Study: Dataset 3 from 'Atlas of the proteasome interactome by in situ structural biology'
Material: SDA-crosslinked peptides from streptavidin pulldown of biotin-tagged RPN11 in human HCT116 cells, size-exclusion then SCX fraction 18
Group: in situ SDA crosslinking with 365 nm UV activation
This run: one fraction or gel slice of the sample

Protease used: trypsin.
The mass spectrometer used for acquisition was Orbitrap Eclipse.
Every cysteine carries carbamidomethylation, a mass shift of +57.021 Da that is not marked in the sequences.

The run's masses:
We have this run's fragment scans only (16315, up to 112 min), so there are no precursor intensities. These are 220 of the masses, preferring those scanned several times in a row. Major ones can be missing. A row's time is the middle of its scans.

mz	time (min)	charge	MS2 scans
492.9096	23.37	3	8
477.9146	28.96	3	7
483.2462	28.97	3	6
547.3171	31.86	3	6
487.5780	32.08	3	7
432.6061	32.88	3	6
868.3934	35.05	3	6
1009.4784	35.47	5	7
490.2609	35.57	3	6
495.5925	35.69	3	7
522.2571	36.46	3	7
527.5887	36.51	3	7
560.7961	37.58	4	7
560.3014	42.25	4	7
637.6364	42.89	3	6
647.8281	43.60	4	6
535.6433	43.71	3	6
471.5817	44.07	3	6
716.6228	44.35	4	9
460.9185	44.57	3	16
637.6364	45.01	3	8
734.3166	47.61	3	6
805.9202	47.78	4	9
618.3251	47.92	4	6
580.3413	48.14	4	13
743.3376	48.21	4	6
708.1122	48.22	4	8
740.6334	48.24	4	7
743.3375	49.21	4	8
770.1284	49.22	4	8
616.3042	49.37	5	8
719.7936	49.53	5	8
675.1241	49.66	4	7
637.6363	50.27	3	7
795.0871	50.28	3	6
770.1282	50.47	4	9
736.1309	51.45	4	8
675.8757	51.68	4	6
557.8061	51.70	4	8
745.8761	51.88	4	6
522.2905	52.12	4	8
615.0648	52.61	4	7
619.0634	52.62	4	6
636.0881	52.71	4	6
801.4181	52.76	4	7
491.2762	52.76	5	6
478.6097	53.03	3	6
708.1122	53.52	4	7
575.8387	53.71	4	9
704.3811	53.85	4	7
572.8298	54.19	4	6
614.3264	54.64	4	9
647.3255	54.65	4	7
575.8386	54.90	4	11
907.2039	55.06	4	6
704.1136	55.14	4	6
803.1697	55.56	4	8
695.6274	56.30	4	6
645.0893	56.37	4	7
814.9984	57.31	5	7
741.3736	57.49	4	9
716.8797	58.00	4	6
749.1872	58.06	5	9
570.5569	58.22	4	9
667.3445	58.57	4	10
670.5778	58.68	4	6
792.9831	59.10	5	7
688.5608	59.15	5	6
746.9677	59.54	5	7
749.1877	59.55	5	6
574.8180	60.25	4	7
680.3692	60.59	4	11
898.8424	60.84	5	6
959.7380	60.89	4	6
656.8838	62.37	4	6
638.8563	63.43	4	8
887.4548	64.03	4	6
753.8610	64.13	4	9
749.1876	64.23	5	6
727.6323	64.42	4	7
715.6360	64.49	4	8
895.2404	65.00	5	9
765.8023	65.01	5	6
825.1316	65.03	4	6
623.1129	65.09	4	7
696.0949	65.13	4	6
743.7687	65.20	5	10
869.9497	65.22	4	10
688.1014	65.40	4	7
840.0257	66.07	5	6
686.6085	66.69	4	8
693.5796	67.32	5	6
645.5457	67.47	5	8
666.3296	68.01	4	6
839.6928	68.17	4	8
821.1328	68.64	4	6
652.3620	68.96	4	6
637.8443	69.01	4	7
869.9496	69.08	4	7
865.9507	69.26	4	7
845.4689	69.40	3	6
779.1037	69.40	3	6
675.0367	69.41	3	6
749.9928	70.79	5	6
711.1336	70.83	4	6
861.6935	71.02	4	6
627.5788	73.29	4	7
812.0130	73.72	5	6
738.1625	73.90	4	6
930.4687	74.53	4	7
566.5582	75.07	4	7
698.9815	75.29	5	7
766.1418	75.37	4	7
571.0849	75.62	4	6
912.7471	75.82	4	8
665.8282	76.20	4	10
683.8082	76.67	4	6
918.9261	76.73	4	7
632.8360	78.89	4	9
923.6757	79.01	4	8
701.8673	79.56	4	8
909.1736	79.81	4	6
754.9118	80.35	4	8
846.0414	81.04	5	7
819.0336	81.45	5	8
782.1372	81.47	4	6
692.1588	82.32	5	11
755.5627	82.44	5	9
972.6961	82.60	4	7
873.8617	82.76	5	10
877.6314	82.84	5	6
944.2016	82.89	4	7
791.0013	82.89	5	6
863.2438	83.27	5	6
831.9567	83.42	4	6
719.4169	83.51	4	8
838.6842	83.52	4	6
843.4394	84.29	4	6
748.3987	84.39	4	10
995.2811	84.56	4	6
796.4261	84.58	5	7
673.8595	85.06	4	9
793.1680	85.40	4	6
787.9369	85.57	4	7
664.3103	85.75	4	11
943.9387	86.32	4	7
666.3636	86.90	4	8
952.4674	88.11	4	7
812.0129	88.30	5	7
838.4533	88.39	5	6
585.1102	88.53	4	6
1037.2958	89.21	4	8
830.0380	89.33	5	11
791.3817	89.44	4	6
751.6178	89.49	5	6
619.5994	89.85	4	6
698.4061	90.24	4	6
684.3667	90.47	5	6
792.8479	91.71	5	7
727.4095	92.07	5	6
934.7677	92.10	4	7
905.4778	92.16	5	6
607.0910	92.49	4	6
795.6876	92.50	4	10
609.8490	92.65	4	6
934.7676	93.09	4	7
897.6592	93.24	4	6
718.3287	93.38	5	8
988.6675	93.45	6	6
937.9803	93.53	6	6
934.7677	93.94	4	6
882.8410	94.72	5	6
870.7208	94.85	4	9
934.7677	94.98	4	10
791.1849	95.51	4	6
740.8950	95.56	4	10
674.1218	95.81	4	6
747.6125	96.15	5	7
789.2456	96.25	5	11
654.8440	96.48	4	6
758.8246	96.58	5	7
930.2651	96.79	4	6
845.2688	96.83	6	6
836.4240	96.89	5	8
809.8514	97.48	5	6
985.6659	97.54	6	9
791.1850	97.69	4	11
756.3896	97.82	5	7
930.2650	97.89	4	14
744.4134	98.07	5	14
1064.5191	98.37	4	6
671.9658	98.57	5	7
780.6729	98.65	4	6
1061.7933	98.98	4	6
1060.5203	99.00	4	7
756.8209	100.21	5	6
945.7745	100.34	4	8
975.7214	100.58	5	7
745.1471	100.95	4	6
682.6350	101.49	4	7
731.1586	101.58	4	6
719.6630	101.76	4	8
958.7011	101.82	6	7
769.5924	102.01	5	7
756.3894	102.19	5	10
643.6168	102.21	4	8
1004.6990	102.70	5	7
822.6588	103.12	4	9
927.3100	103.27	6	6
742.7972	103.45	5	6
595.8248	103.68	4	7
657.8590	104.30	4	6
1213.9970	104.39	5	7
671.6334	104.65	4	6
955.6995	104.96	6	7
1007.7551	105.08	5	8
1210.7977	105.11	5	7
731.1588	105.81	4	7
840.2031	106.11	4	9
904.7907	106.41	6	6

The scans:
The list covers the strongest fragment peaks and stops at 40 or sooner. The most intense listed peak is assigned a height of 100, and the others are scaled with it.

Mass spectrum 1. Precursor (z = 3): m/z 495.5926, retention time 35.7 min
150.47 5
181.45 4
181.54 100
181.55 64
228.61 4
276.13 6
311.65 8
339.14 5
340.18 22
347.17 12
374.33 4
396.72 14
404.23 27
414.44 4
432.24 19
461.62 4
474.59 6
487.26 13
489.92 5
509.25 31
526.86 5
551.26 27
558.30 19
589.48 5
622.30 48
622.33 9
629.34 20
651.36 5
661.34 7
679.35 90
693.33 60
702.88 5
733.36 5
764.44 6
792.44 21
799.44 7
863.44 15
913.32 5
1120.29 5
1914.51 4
Fragment annotation:
| m/z | ion |
|---|---|
| 276.13 | y5^2 |
| 311.65 | y6^2 |
| 339.14 | b4 |
| 340.18 | b8^2 |
| 347.17 | y7^2 |
| 396.72 | b9^2 |
| 404.23 | y4 |
| 432.24 | b10^2 |
| 487.26 | y5-CH4SO |
| 509.25 | b6 |
| 551.26 | y5 |
| 558.30 | y6-CH4SO |
| 622.30 | y6 |
| 622.33 | b7 |
| 629.34 | y7-CH4SO |
| 651.36 | a8 |
| 661.34 | b8-H2O |
| 679.35 | b8 |
| 693.33 | y7 |
| 764.44 | a9 |
| 792.44 | b9 |
| 799.44 | y9-CH4SO |
| 863.44 | y9 |
Sequences that fit:
  HGGSLGLGLAAM[+15.9949]GTAR | 99%
Source protein: 26S proteasome non-ATPase regulatory subunit 1 (PSMD1, Q99460)

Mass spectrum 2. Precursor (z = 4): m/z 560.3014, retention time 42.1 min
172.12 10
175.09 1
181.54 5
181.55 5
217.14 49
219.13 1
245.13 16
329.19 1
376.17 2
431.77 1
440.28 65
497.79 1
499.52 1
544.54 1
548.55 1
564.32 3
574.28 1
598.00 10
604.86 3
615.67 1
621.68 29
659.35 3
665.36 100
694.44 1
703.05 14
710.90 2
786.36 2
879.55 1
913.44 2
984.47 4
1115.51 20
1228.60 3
Fragment annotation:
| m/z | ion |
|---|---|
| 217.14 | a2 |
| 245.13 | b2 |
| 329.19 | y3 |
| 376.17 | b3 |
| 431.77 | y8-NH3^2 |
| 440.28 | y8^2 |
| 497.79 | y9^2 |
| 564.32 | y15^3 |
| 598.00 | y16^3 |
| 604.86 | y11^2 |
| 621.68 | y17^3 |
| 665.36 | y18^3 |
| 694.44 | y6-NH3 |
| 703.05 | y19^3 |
| 710.90 | y13^2 |
| 879.55 | y8 |
Sequences that fit:
  MIMATNRPDTLDPALLRPGR | 99%
Source protein: 26S proteasome regulatory subunit 10B (PSMC6, P62333)

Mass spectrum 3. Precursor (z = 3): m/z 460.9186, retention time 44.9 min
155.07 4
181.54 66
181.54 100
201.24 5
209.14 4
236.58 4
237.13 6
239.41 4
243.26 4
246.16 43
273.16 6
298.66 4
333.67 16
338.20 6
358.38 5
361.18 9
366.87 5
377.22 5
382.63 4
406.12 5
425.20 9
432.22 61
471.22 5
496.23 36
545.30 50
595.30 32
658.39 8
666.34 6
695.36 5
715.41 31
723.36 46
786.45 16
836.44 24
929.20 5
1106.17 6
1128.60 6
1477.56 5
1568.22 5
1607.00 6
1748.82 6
Fragment annotation:
| m/z | ion |
|---|---|
| 209.14 | a2 |
| 237.13 | b2 |
| 246.16 | y2 |
| 273.16 | y5^2 |
| 333.67 | b7^2 |
| 361.18 | y3 |
| 425.20 | b4 |
| 432.22 | y4 |
| 496.23 | b5 |
| 545.30 | y5 |
| 595.30 | b6 |
| 658.39 | y6 |
| 666.34 | b7 |
| 695.36 | a8 |
| 715.41 | y7 |
| 723.36 | b8 |
| 786.45 | y8 |
| 836.44 | b9 |
Sequences that fit:
  HVGMAVAGLLADAR | 99%
Source protein: Proteasome subunit alpha type-3 (PSMA3, P25788)

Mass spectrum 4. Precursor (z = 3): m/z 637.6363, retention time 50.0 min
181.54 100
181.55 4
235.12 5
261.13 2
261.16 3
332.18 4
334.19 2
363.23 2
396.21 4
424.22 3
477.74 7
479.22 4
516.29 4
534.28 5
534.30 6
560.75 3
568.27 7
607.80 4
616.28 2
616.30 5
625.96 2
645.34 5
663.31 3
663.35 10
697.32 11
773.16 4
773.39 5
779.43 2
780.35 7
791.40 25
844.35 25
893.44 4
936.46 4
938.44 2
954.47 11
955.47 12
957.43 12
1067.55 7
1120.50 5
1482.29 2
Fragment annotation:
| m/z | ion |
|---|---|
| 235.12 | b2 |
| 261.13 | int. LM[+15.9949] |
| 261.16 | y2 |
| 332.18 | b6^2 |
| 334.19 | b3 |
| 396.21 | b7^2 |
| 424.22 | y3 |
| 477.74 | b8^2 |
| 479.22 | y8^2 |
| 516.29 | b5-H2O |
| 534.28 | b9^2 |
| 534.30 | b5 |
| 560.75 | y9^2 |
| 568.27 | y5 |
| 607.80 | b10^2 |
| 616.30 | precursor-CH4SO^3 |
| 645.34 | b6-H2O |
| 663.31 | b11-H2O^2 |
| 663.35 | b6 |
| 697.32 | y6 |
| 773.39 | b7-H2O |
| 780.35 | y13-H2O^2 |
| 791.40 | b7 |
| 844.35 | y7 |
| 893.44 | y8-CH4SO |
| 936.46 | b8-H2O |
| 954.47 | b8 |
| 955.47 | b8 isotope |
| 957.43 | y8 |
| 1067.55 | b9 |
| 1120.50 | y9 |
Sequences that fit:
  HPVSLEQYLM[+15.9949]EGSYNK | 99%
Source protein: 26S proteasome non-ATPase regulatory subunit 8 (PSMD8, P48556)

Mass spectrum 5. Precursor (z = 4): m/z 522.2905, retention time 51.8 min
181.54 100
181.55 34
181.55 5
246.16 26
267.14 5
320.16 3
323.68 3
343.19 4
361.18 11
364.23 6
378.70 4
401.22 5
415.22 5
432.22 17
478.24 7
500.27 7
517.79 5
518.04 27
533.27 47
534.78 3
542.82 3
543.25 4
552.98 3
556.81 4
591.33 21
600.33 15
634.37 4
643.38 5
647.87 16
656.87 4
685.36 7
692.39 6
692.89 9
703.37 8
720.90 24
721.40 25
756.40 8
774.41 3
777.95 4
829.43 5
Fragment annotation:
| m/z | ion |
|---|---|
| 246.16 | y2 |
| 267.14 | y5^2 |
| 323.68 | y6^2 |
| 343.19 | y7-H2O^2 |
| 361.18 | y3 |
| 364.23 | b3 |
| 378.70 | y8-H2O^2 |
| 415.22 | b7^2 |
| 432.22 | y4 |
| 500.27 | b9^2 |
| 517.79 | precursor-H2O^4 |
| 518.04 | precursor-NH3^4 |
| 533.27 | y5 |
| 556.81 | b10^2 |
| 591.33 | b11-H2O^2 |
| 600.33 | b11^2 |
| 647.87 | b12-H2O^2 |
| 656.87 | b12^2 |
| 685.36 | y7-H2O |
| 692.39 | b13^2 |
| 692.89 | b13^2 isotope |
| 703.37 | y7 |
| 720.90 | b14^2 |
| 721.40 | b14^2 isotope |
| 756.40 | y8-H2O |
| 774.41 | y8 |
| 829.43 | b7 |
Sequences that fit:
  ILHVDNHIGISIAGLTADAR | 99%
Source protein: Proteasome subunit alpha type-1 (PSMA1, P25786)

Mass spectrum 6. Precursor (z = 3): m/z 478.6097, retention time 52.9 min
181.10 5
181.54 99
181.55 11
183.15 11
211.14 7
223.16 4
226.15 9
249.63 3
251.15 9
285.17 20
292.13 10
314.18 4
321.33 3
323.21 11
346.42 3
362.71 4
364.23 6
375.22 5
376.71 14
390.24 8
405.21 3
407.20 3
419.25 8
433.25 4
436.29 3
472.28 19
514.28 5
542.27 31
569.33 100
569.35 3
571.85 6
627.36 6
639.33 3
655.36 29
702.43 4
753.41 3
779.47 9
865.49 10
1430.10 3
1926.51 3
Fragment annotation:
| m/z | ion |
|---|---|
| 183.15 | int. IP-CO |
| 211.14 | int. IP |
| 223.16 | int. IH-CO |
| 226.15 | int. PK |
| 251.15 | int. IH |
| 285.17 | y5^2 |
| 292.13 | b2 |
| 323.21 | int. PPK |
| 364.23 | int. IHI |
| 375.22 | y3 |
| 376.71 | b6^2 |
| 390.24 | y7^2 |
| 405.21 | b3 |
| 433.25 | b7^2 |
| 436.29 | int. LPPK |
| 472.28 | y4 |
| 514.28 | a4 |
| 542.27 | b4 |
| 569.33 | y5 |
| 571.85 | y10^2 |
| 627.36 | y11-NH3^2 |
| 655.36 | b5 |
| 779.47 | y7 |
| 865.49 | b7 |
Sequences that fit:
  YQIHIPLPPKID | 99%
Source protein: 26S proteasome regulatory subunit 7 (PSMC2, P35998)

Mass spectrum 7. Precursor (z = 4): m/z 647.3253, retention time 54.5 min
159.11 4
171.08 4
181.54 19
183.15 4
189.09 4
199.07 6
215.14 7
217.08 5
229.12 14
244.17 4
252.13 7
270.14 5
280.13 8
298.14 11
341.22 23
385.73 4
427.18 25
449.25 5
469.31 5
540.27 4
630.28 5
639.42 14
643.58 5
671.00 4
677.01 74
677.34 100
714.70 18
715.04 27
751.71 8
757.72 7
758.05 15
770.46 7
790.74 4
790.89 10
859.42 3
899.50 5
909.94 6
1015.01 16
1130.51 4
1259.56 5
Fragment annotation:
| m/z | ion |
|---|---|
| 189.09 | a2 |
| 199.07 | b2-H2O |
| 215.14 | int. LT |
| 217.08 | b2 |
| 229.12 | int. VE |
| 244.17 | y2 |
| 298.14 | b3-H2O |
| 341.22 | y3 |
| 385.73 | y7^2 |
| 427.18 | b4-H2O |
| 449.25 | int. PLTH |
| 469.31 | y4 |
| 540.27 | b5-H2O |
| 639.42 | y6 |
| 677.01 | y17^3 |
| 677.34 | y17^3 isotope |
| 714.70 | y18^3 |
| 715.04 | y18^3 isotope |
| 757.72 | y19^3 |
| 758.05 | y19^3 isotope |
| 770.46 | y7 |
| 790.74 | y20^3 |
| 790.89 | y13^2 |
| 859.42 | y14^2 |
| 899.50 | y8 |
| 909.94 | y15^2 |
| 1015.01 | y17^2 |
Sequences that fit:
  ESVELPLTHPEYYEEMGIKPPK | 99%
Source protein: 26S proteasome regulatory subunit 4 (PSMC1, P62191)

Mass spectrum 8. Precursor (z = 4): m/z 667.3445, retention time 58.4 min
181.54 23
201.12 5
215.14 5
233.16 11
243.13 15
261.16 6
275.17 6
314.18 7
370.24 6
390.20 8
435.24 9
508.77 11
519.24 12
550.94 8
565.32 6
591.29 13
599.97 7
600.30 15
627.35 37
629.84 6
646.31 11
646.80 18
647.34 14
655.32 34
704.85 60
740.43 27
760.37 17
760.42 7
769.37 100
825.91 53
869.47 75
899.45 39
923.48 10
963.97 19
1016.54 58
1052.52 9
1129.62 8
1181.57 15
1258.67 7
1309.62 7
Fragment annotation:
| m/z | ion |
|---|---|
| 215.14 | int. EL-CO |
| 233.16 | int. FL-CO |
| 243.13 | int. EL |
| 261.16 | int. FL |
| 275.17 | y2 |
| 314.18 | b5^2 |
| 370.24 | b3 |
| 390.20 | int. LEF |
| 435.24 | b7^2 |
| 508.77 | b8^2 |
| 519.24 | y4 |
| 550.94 | y13^3 |
| 565.32 | b9^2 |
| 591.29 | y9^2 |
| 599.97 | y14^3 |
| 600.30 | y14^3 isotope |
| 627.35 | b5 |
| 629.84 | b10^2 |
| 646.31 | y10-H2O^2 |
| 646.80 | y10-NH3^2 |
| 647.34 | y5 |
| 655.32 | y10^2 |
| 704.85 | y11^2 |
| 740.43 | b6 |
| 760.37 | y12-H2O^2 |
| 760.42 | y6 |
| 769.37 | y12^2 |
| 825.91 | y13^2 |
| 869.47 | b7 |
| 899.45 | y14^2 |
| 923.48 | y7 |
| 963.97 | y15^2 |
| 1016.54 | b8 |
| 1052.52 | y8 |
| 1129.62 | b9 |
| 1181.57 | y9 |
| 1258.67 | b10 |
| 1309.62 | y10 |
Sequences that fit:
  KLQQELEFLEVQEEYIKDEQK | 99%
Source protein: 26S proteasome regulatory subunit 6B (PSMC4, P43686)

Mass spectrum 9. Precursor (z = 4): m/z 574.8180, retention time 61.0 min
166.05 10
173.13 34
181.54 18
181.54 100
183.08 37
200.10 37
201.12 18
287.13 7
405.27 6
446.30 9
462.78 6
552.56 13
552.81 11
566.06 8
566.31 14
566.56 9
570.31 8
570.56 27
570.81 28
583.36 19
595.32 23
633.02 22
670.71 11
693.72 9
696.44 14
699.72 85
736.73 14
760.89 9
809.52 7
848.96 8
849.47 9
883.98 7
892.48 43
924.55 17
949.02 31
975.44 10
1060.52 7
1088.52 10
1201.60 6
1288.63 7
Fragment annotation:
| m/z | ion |
|---|---|
| 173.13 | int. SL-CO |
| 183.08 | b2-NH3 |
| 200.10 | b2 |
| 201.12 | int. SL |
| 287.13 | b3 |
| 405.27 | y7^2 |
| 446.30 | y4 |
| 462.78 | y8^2 |
| 566.31 | y15^3 |
| 570.31 | precursor-H2O^4 |
| 570.56 | precursor-NH3^4 |
| 570.81 | precursor-NH3^4 isotope |
| 583.36 | y5 |
| 595.32 | y16^3 |
| 633.02 | y17^3 |
| 670.71 | y18^3 |
| 696.44 | y6 |
| 699.72 | y19^3 |
| 809.52 | y7 |
| 848.96 | y15^2 |
| 849.47 | y15^2 isotope |
| 892.48 | y16^2 |
| 924.55 | y8 |
| 949.02 | y17^2 |
Sequences that fit:
  AQSLLSTDREASIDILHSIVK | 99%
Source protein: 26S proteasome non-ATPase regulatory subunit 11 (PSMD11, O00231)

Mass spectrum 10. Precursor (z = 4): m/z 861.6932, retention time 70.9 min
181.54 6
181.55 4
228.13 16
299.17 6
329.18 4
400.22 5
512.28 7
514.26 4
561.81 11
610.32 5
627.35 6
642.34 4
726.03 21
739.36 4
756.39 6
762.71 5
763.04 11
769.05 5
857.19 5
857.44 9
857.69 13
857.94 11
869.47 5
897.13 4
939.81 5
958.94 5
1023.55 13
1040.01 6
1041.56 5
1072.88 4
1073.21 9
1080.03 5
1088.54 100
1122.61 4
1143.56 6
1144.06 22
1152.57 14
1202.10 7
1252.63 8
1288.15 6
Fragment annotation:
| m/z | ion |
|---|---|
| 228.13 | b2 |
| 299.17 | b3 |
| 329.18 | int. TNI |
| 400.22 | b4 |
| 514.26 | b5 |
| 610.32 | b6-NH3 |
| 627.35 | b6 |
| 726.03 | y18^3 |
| 739.36 | b7-NH3 |
| 756.39 | b7 |
| 857.19 | precursor-H2O^4 |
| 857.44 | precursor-NH3^4 |
| 857.69 | precursor-NH3^4 isotope |
| 857.94 | precursor-NH3^4 2nd isotope |
| 869.47 | b8 |
| 939.81 | y24^3 |
| 1023.55 | b10-H2O |
| 1040.01 | y17^2 |
| 1041.56 | b10 |
| 1072.88 | y28^3 |
| 1073.21 | y28^3 isotope |
| 1080.03 | y18-NH3^2 |
| 1088.54 | y18^2 |
| 1122.61 | b11-H2O |
| 1143.56 | y19-H2O^2 |
| 1144.06 | y19-NH3^2 |
| 1152.57 | y19^2 |
| 1202.10 | y20^2 |
| 1252.63 | y21^2 |
| 1288.15 | y22^2 |
Sequences that fit:
  LNATNIELATVQPGQNFHMFTKEELEEVIK | 90%
Source protein: Proteasome subunit alpha type-5 (PSMA5, P28066)

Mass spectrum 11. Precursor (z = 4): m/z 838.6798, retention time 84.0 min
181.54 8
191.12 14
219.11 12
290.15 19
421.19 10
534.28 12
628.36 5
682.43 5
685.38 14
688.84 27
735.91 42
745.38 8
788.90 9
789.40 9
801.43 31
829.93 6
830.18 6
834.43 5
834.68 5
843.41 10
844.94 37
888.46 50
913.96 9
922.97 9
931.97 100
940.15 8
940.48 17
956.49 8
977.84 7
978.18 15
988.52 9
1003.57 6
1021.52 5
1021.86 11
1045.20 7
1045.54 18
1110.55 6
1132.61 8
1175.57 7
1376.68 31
Fragment annotation:
| m/z | ion |
|---|---|
| 191.12 | a2 |
| 219.11 | b2 |
| 290.15 | b3 |
| 421.19 | b4 |
| 534.28 | b5 |
| 628.36 | y12^2 |
| 682.43 | y6 |
| 685.38 | y13^2 |
| 688.84 | b12^2 |
| 735.91 | y14^2 |
| 745.38 | b13^2 |
| 788.90 | b14^2 |
| 789.40 | b14^2 isotope |
| 801.43 | y15^2 |
| 834.43 | precursor-NH3^4 |
| 834.68 | precursor-NH3^4 isotope |
| 844.94 | y16^2 |
| 888.46 | y17^2 |
| 922.97 | y18-H2O^2 |
| 931.97 | y18^2 |
| 940.15 | y26^3 |
| 940.48 | y26^3 isotope |
| 977.84 | y27^3 |
| 978.18 | y27^3 isotope |
| 988.52 | y19^2 |
| 1003.57 | b9 |
| 1021.52 | y28^3 |
| 1021.86 | y28^3 isotope |
| 1045.20 | y29^3 |
| 1045.54 | y29^3 isotope |
| 1110.55 | y21^2 |
| 1132.61 | b10 |
| 1376.68 | b12 |
Sequences that fit:
  AFAMIIDKLEEDISSSMTNSTAASRPPVTLR | 99%
Source protein: Isoform 4 of Poly(rC)-binding protein 2 (PCBP2, Q15366-4) (or a close relative)

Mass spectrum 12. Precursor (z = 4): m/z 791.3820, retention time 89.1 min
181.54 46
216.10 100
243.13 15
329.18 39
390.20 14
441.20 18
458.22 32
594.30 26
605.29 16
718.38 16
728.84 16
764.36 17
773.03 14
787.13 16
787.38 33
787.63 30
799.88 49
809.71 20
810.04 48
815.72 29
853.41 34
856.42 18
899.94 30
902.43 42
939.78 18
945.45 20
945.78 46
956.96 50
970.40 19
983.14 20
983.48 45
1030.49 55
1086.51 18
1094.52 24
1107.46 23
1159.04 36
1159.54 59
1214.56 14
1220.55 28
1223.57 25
Fragment annotation:
| m/z | ion |
|---|---|
| 216.10 | b2 |
| 243.13 | int. LE |
| 329.18 | b3 |
| 390.20 | int. LEF |
| 441.20 | b4-NH3 |
| 458.22 | b4 |
| 594.30 | y6 |
| 605.29 | b5 |
| 718.38 | b6 |
| 728.84 | y13^2 |
| 764.36 | y14^2 |
| 773.03 | y21^3 |
| 787.13 | precursor-NH3^4 |
| 787.38 | precursor-NH3^4 isotope |
| 787.63 | precursor-NH3^4 2nd isotope |
| 799.88 | y15^2 |
| 815.72 | y22^3 |
| 853.41 | y23^3 |
| 856.42 | y16^2 |
| 899.94 | y17^2 |
| 902.43 | y24^3 |
| 945.45 | y25^3 |
| 945.78 | y25^3 isotope |
| 956.96 | y18^2 |
| 970.40 | y9 |
| 983.14 | y26^3 |
| 983.48 | y26^3 isotope |
| 1030.49 | y19^2 |
| 1086.51 | b9-NH3 |
| 1094.52 | y20^2 |
| 1107.46 | y10 |
| 1159.04 | y21^2 |
| 1159.54 | y21^2 isotope |
| 1214.56 | y22-NH3^2 |
| 1220.55 | y11 |
Sequences that fit:
  TNLEFLQEQFNSIAAHVLHCTDSGFGAR | 99%
Source protein: Large proline-rich protein BAG6 (BAG6, P46379)

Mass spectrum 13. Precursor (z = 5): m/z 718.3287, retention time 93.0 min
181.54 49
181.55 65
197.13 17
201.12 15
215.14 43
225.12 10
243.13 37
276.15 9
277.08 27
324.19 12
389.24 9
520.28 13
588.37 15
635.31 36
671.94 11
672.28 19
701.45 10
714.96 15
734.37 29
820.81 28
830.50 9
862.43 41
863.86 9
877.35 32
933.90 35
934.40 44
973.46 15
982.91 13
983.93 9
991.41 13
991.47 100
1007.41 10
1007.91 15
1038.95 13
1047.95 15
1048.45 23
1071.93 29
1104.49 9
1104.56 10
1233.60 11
Fragment annotation:
| m/z | ion |
|---|---|
| 197.13 | int. VP |
| 215.14 | a2 |
| 225.12 | b2-H2O |
| 243.13 | b2 |
| 276.15 | y2 |
| 277.08 | int. M[+15.9949]E |
| 324.19 | b3-H2O |
| 389.24 | y3 |
| 520.28 | y4 |
| 635.31 | y5 |
| 734.37 | y6 |
| 862.43 | y7 |
| 933.90 | b16^2 |
| 934.40 | b16^2 isotope |
| 973.46 | y8-H2O |
| 991.41 | b17^2 |
| 991.47 | y8 |
| 1038.95 | b18-H2O^2 |
| 1047.95 | b18^2 |
| 1048.45 | b18^2 isotope |
| 1104.49 | b19^2 |
| 1104.56 | y9 |
| 1233.60 | y10 |
Sequences that fit:
  EIVPYNMAHNAEHEACDLLM[+15.9949]EIEQVDMLEK | 90%
Source protein: 26S proteasome non-ATPase regulatory subunit 2 (PSMD2, Q13200)

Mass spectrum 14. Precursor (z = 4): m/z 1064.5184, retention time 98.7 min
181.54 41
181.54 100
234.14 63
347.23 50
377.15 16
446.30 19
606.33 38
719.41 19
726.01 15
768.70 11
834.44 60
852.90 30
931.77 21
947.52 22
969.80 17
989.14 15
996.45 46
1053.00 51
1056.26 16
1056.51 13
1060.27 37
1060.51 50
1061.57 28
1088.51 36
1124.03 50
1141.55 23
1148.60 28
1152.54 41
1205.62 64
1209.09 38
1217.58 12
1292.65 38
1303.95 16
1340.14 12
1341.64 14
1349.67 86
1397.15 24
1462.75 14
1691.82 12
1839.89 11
Fragment annotation:
| m/z | ion |
|---|---|
| 234.14 | y2 |
| 347.23 | y3 |
| 377.15 | int. FND |
| 446.30 | y4 |
| 606.33 | y5 |
| 719.41 | y6 |
| 726.01 | b19^3 |
| 768.70 | b21^3 |
| 834.44 | y7 |
| 852.90 | b14^2 |
| 931.77 | b25^3 |
| 947.52 | y8 |
| 996.45 | b17^2 |
| 1053.00 | b18^2 |
| 1060.27 | precursor-NH3^4 |
| 1060.51 | precursor-NH3^4 isotope |
| 1061.57 | y9 |
| 1088.51 | b19^2 |
| 1124.03 | b20^2 |
| 1148.60 | y10 |
| 1152.54 | b21^2 |
| 1205.62 | y11 |
| 1209.09 | b22^2 |
| 1292.65 | y12 |
| 1349.67 | y13 |
| 1397.15 | b25^2 |
| 1462.75 | y14 |
| 1691.82 | y16 |
Sequences that fit:
  FRPDM[+15.9949]EEEEAKNLVSEAIAAGIFNDLGSGSNIDLCVISK | 99%
Source protein: Proteasome subunit beta type-7 (PSMB7, Q99436)

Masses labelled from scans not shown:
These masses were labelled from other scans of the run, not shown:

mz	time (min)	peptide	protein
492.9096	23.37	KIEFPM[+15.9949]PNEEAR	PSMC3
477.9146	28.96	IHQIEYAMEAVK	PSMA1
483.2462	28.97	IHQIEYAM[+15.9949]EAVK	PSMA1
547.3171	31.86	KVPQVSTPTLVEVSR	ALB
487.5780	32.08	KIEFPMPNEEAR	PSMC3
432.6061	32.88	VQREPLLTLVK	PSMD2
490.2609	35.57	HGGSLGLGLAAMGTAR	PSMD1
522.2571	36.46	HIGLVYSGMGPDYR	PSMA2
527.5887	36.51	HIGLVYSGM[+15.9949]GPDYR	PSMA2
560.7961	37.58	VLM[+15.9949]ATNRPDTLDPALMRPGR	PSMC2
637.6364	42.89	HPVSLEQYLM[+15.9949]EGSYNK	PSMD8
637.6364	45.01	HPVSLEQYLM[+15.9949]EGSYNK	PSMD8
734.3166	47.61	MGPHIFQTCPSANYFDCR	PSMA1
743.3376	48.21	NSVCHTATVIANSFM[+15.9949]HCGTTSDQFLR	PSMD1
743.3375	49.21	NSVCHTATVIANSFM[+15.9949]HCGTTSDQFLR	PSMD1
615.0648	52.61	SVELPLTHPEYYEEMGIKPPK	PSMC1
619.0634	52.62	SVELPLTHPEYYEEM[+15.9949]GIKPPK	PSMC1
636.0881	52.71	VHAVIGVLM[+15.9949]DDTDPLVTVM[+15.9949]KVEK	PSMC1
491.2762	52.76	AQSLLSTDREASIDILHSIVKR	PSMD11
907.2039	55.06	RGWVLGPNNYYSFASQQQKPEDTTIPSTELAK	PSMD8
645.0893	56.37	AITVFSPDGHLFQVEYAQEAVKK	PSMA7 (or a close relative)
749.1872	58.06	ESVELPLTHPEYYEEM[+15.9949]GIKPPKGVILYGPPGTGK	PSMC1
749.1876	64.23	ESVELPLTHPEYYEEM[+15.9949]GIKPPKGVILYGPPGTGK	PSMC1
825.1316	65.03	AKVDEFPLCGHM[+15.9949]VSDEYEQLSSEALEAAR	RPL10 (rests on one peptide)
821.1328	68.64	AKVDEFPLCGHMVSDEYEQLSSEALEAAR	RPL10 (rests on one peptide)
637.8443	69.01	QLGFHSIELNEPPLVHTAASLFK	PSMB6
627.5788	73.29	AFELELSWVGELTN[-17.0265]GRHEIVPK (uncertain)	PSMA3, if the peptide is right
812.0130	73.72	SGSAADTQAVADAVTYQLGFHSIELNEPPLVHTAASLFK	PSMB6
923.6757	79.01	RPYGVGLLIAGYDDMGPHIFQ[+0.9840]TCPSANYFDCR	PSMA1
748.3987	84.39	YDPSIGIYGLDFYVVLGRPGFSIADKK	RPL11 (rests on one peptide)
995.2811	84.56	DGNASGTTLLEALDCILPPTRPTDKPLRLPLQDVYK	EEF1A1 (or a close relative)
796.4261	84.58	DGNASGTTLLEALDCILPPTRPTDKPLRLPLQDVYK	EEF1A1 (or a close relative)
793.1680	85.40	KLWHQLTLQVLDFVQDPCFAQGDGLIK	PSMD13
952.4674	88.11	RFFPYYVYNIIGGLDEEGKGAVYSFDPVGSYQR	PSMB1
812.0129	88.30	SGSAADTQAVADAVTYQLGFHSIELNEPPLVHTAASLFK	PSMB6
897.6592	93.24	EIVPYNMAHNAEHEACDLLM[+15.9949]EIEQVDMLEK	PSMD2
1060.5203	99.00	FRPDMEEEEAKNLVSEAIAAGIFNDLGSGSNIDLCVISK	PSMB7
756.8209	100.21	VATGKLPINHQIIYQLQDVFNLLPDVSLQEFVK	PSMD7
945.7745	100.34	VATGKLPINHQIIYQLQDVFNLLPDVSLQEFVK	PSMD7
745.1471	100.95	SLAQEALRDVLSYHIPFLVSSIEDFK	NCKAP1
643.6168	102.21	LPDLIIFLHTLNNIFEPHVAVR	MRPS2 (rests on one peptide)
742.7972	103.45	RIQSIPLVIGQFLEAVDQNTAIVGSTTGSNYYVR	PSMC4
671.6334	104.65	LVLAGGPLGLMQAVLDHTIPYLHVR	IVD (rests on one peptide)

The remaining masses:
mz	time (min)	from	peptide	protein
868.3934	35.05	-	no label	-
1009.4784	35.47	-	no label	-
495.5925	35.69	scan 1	HGGSLGLGLAAM[+15.9949]GTAR	PSMD1
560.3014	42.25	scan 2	MIMATNRPDTLDPALLRPGR	PSMC6
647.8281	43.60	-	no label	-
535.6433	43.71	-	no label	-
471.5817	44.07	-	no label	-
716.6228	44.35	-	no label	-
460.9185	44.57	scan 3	HVGMAVAGLLADAR	PSMA3
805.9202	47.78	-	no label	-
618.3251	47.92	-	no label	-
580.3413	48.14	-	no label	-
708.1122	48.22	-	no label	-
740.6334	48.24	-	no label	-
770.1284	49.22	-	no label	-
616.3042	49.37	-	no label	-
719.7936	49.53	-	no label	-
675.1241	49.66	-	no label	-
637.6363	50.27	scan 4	HPVSLEQYLM[+15.9949]EGSYNK	PSMD8
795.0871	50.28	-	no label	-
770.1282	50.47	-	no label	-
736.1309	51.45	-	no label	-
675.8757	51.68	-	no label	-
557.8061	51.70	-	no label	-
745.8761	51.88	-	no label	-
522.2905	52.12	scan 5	ILHVDNHIGISIAGLTADAR	PSMA1
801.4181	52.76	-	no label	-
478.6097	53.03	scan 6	YQIHIPLPPKID	PSMC2
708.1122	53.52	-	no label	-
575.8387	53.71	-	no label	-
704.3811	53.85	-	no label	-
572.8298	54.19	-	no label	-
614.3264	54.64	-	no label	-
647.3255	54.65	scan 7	ESVELPLTHPEYYEEMGIKPPK	PSMC1
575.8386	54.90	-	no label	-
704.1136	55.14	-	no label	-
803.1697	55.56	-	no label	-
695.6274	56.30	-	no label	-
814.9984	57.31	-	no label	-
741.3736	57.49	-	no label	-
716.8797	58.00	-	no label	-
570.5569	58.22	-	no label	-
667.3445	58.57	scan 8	KLQQELEFLEVQEEYIKDEQK	PSMC4
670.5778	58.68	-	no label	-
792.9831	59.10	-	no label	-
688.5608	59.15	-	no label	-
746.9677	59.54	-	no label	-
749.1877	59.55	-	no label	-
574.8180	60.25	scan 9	AQSLLSTDREASIDILHSIVK	PSMD11
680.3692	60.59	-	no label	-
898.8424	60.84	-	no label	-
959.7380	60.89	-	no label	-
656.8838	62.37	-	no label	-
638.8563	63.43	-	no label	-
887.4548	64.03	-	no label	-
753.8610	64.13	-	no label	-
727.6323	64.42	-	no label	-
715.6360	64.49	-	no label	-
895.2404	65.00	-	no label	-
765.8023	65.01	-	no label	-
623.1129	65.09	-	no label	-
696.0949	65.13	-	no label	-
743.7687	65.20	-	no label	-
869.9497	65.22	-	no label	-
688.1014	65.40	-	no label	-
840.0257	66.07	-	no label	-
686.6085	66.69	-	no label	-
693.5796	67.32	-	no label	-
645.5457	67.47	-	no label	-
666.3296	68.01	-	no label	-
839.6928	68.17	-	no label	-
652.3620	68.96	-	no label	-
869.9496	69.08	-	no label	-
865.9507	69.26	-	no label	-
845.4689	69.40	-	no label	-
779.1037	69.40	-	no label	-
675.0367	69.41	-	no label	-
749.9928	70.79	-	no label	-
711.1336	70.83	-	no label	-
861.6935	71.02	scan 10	LNATNIELATVQPGQNFHMFTKEELEEVIK	PSMA5
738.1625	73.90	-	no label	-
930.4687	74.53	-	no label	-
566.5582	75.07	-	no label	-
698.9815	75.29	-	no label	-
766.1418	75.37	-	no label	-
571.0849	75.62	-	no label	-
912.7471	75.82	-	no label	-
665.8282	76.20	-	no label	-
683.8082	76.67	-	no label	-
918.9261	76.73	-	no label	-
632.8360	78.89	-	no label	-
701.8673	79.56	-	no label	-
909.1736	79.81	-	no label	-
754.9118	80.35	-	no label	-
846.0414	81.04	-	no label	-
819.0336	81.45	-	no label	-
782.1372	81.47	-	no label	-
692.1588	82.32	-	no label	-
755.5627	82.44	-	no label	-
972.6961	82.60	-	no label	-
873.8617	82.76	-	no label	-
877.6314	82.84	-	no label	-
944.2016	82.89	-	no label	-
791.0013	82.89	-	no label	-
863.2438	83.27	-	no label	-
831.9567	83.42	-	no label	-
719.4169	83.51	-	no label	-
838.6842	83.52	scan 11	AFAMIIDKLEEDISSSMTNSTAASRPPVTLR	PCBP2 (or a close relative)
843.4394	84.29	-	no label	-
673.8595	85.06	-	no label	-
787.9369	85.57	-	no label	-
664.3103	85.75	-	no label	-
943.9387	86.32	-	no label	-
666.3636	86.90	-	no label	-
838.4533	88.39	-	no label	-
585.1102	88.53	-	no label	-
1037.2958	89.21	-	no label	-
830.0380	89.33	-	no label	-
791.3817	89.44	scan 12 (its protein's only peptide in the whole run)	TNLEFLQEQFNSIAAHVLHCTDSGFGAR	BAG6 (rests on one peptide)
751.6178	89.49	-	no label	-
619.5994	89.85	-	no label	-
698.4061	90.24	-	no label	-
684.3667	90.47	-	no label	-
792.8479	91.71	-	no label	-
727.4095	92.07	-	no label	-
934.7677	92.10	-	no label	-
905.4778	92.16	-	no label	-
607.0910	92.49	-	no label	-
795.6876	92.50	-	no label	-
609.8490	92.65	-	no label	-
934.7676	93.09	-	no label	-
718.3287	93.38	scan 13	EIVPYNMAHNAEHEACDLLM[+15.9949]EIEQVDMLEK	PSMD2
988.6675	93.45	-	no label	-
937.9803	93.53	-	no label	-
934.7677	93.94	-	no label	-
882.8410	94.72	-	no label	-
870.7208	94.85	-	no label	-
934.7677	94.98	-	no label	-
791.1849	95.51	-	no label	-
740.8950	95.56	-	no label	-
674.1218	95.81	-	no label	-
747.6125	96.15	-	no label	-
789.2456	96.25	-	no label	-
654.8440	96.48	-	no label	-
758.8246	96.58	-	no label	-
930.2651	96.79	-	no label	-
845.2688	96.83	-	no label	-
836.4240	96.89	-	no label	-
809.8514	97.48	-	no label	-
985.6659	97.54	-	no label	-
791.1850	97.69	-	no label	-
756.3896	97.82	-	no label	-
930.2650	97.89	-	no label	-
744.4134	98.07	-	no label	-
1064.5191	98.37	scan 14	FRPDM[+15.9949]EEEEAKNLVSEAIAAGIFNDLGSGSNIDLCVISK	PSMB7
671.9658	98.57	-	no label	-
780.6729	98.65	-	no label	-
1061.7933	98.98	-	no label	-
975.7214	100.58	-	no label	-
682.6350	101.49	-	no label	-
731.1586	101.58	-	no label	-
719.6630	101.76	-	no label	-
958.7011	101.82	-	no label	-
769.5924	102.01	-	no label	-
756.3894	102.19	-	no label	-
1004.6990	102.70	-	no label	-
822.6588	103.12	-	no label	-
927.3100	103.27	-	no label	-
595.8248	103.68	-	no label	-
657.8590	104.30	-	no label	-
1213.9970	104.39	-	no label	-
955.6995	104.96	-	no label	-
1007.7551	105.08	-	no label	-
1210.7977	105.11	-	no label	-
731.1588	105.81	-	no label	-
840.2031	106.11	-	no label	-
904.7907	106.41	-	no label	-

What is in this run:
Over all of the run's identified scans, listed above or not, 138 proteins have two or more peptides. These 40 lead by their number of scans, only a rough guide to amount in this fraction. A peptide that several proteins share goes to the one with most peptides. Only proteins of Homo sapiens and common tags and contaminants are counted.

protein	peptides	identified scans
Proteasome subunit alpha type-1 (PSMA1, P25786)	16	412
26S proteasome non-ATPase regulatory subunit 2 (PSMD2, Q13200)	34	178
26S proteasome non-ATPase regulatory subunit 1 (PSMD1, Q99460)	38	170
26S proteasome non-ATPase regulatory subunit 7 (PSMD7, P51665)	16	166
26S proteasome regulatory subunit 4 (PSMC1, P62191)	17	145
26S proteasome regulatory subunit 7 (PSMC2, P35998)	8	117
Proteasome subunit alpha type-3 (PSMA3, P25788)	6	116
26S proteasome non-ATPase regulatory subunit 14 (PSMD14, O00487)	10	78
26S proteasome non-ATPase regulatory subunit 11 (PSMD11, O00231)	15	74
26S proteasome non-ATPase regulatory subunit 8 (PSMD8, P48556)	12	67
26S proteasome regulatory subunit 6A (PSMC3, P17980)	13	66
Proteasome subunit beta type-2 (PSMB2, P49721)	5	64
Proteasome subunit beta type-6 (PSMB6, P28072)	10	61
Proteasome subunit alpha type-5 (PSMA5, P28066)	7	60
Albumin (ALB, P02768)	13	53
26S proteasome regulatory subunit 6B (PSMC4, P43686)	13	51
26S proteasome regulatory subunit 10B (PSMC6, P62333)	10	46
26S proteasome non-ATPase regulatory subunit 12 (PSMD12, O00232)	15	43
Proteasome subunit beta type-7 (PSMB7, Q99436)	9	42
26S proteasome non-ATPase regulatory subunit 3 (PSMD3, O43242)	15	39
26S proteasome regulatory subunit 8 (PSMC5, P62195)	14	38
26S proteasome non-ATPase regulatory subunit 13 (PSMD13, Q9UNM6)	14	37
Proteasome subunit beta type-1 (PSMB1, P20618)	13	34
Proteasome subunit alpha type-4 (PSMA4, P25789)	6	34
Proteasome activator complex subunit 4 (PSME4, Q14997)	14	32
Elongation factor 1-alpha 1 (EEF1A1, P68104) (or a close relative)	6	29
Acetyl-CoA carboxylase 1 (ACACA, Q13085)	6	27
Ubiquitin-protein ligase E3A (UBE3A, Q05086)	3	25
Proteasome subunit alpha type-2 (PSMA2, P25787)	2	21
Proteasome subunit alpha type-6 (PSMA6, P60900)	2	21
Proteasome subunit alpha type-7 (PSMA7, O14818)	7	19
26S proteasome non-ATPase regulatory subunit 6 (PSMD6, Q15008)	8	18
Ubiquitin-protein ligase E3C (UBE3C, Q15386)	6	17
T-complex protein 11-like protein 1 (TCP11L1, Q9NUJ3)	5	16
Glyceraldehyde-3-phosphate dehydrogenase (GAPDH, P04406)	2	16
Proteasome adapter and scaffold protein ECM29 (ECPAS, Q5VYK3)	4	14
Small ribosomal subunit protein uS2B (RPSA2, A0A8I5KQE6) (or a close relative)	2	14
Tubulin alpha-1A chain (TUBA1A, Q71U36) (or a close relative)	4	13
Clathrin heavy chain 1 (CLTC, Q00610)	6	11
E3 ubiquitin-protein ligase HUWE1 (HUWE1, Q7Z6Z7)	6	11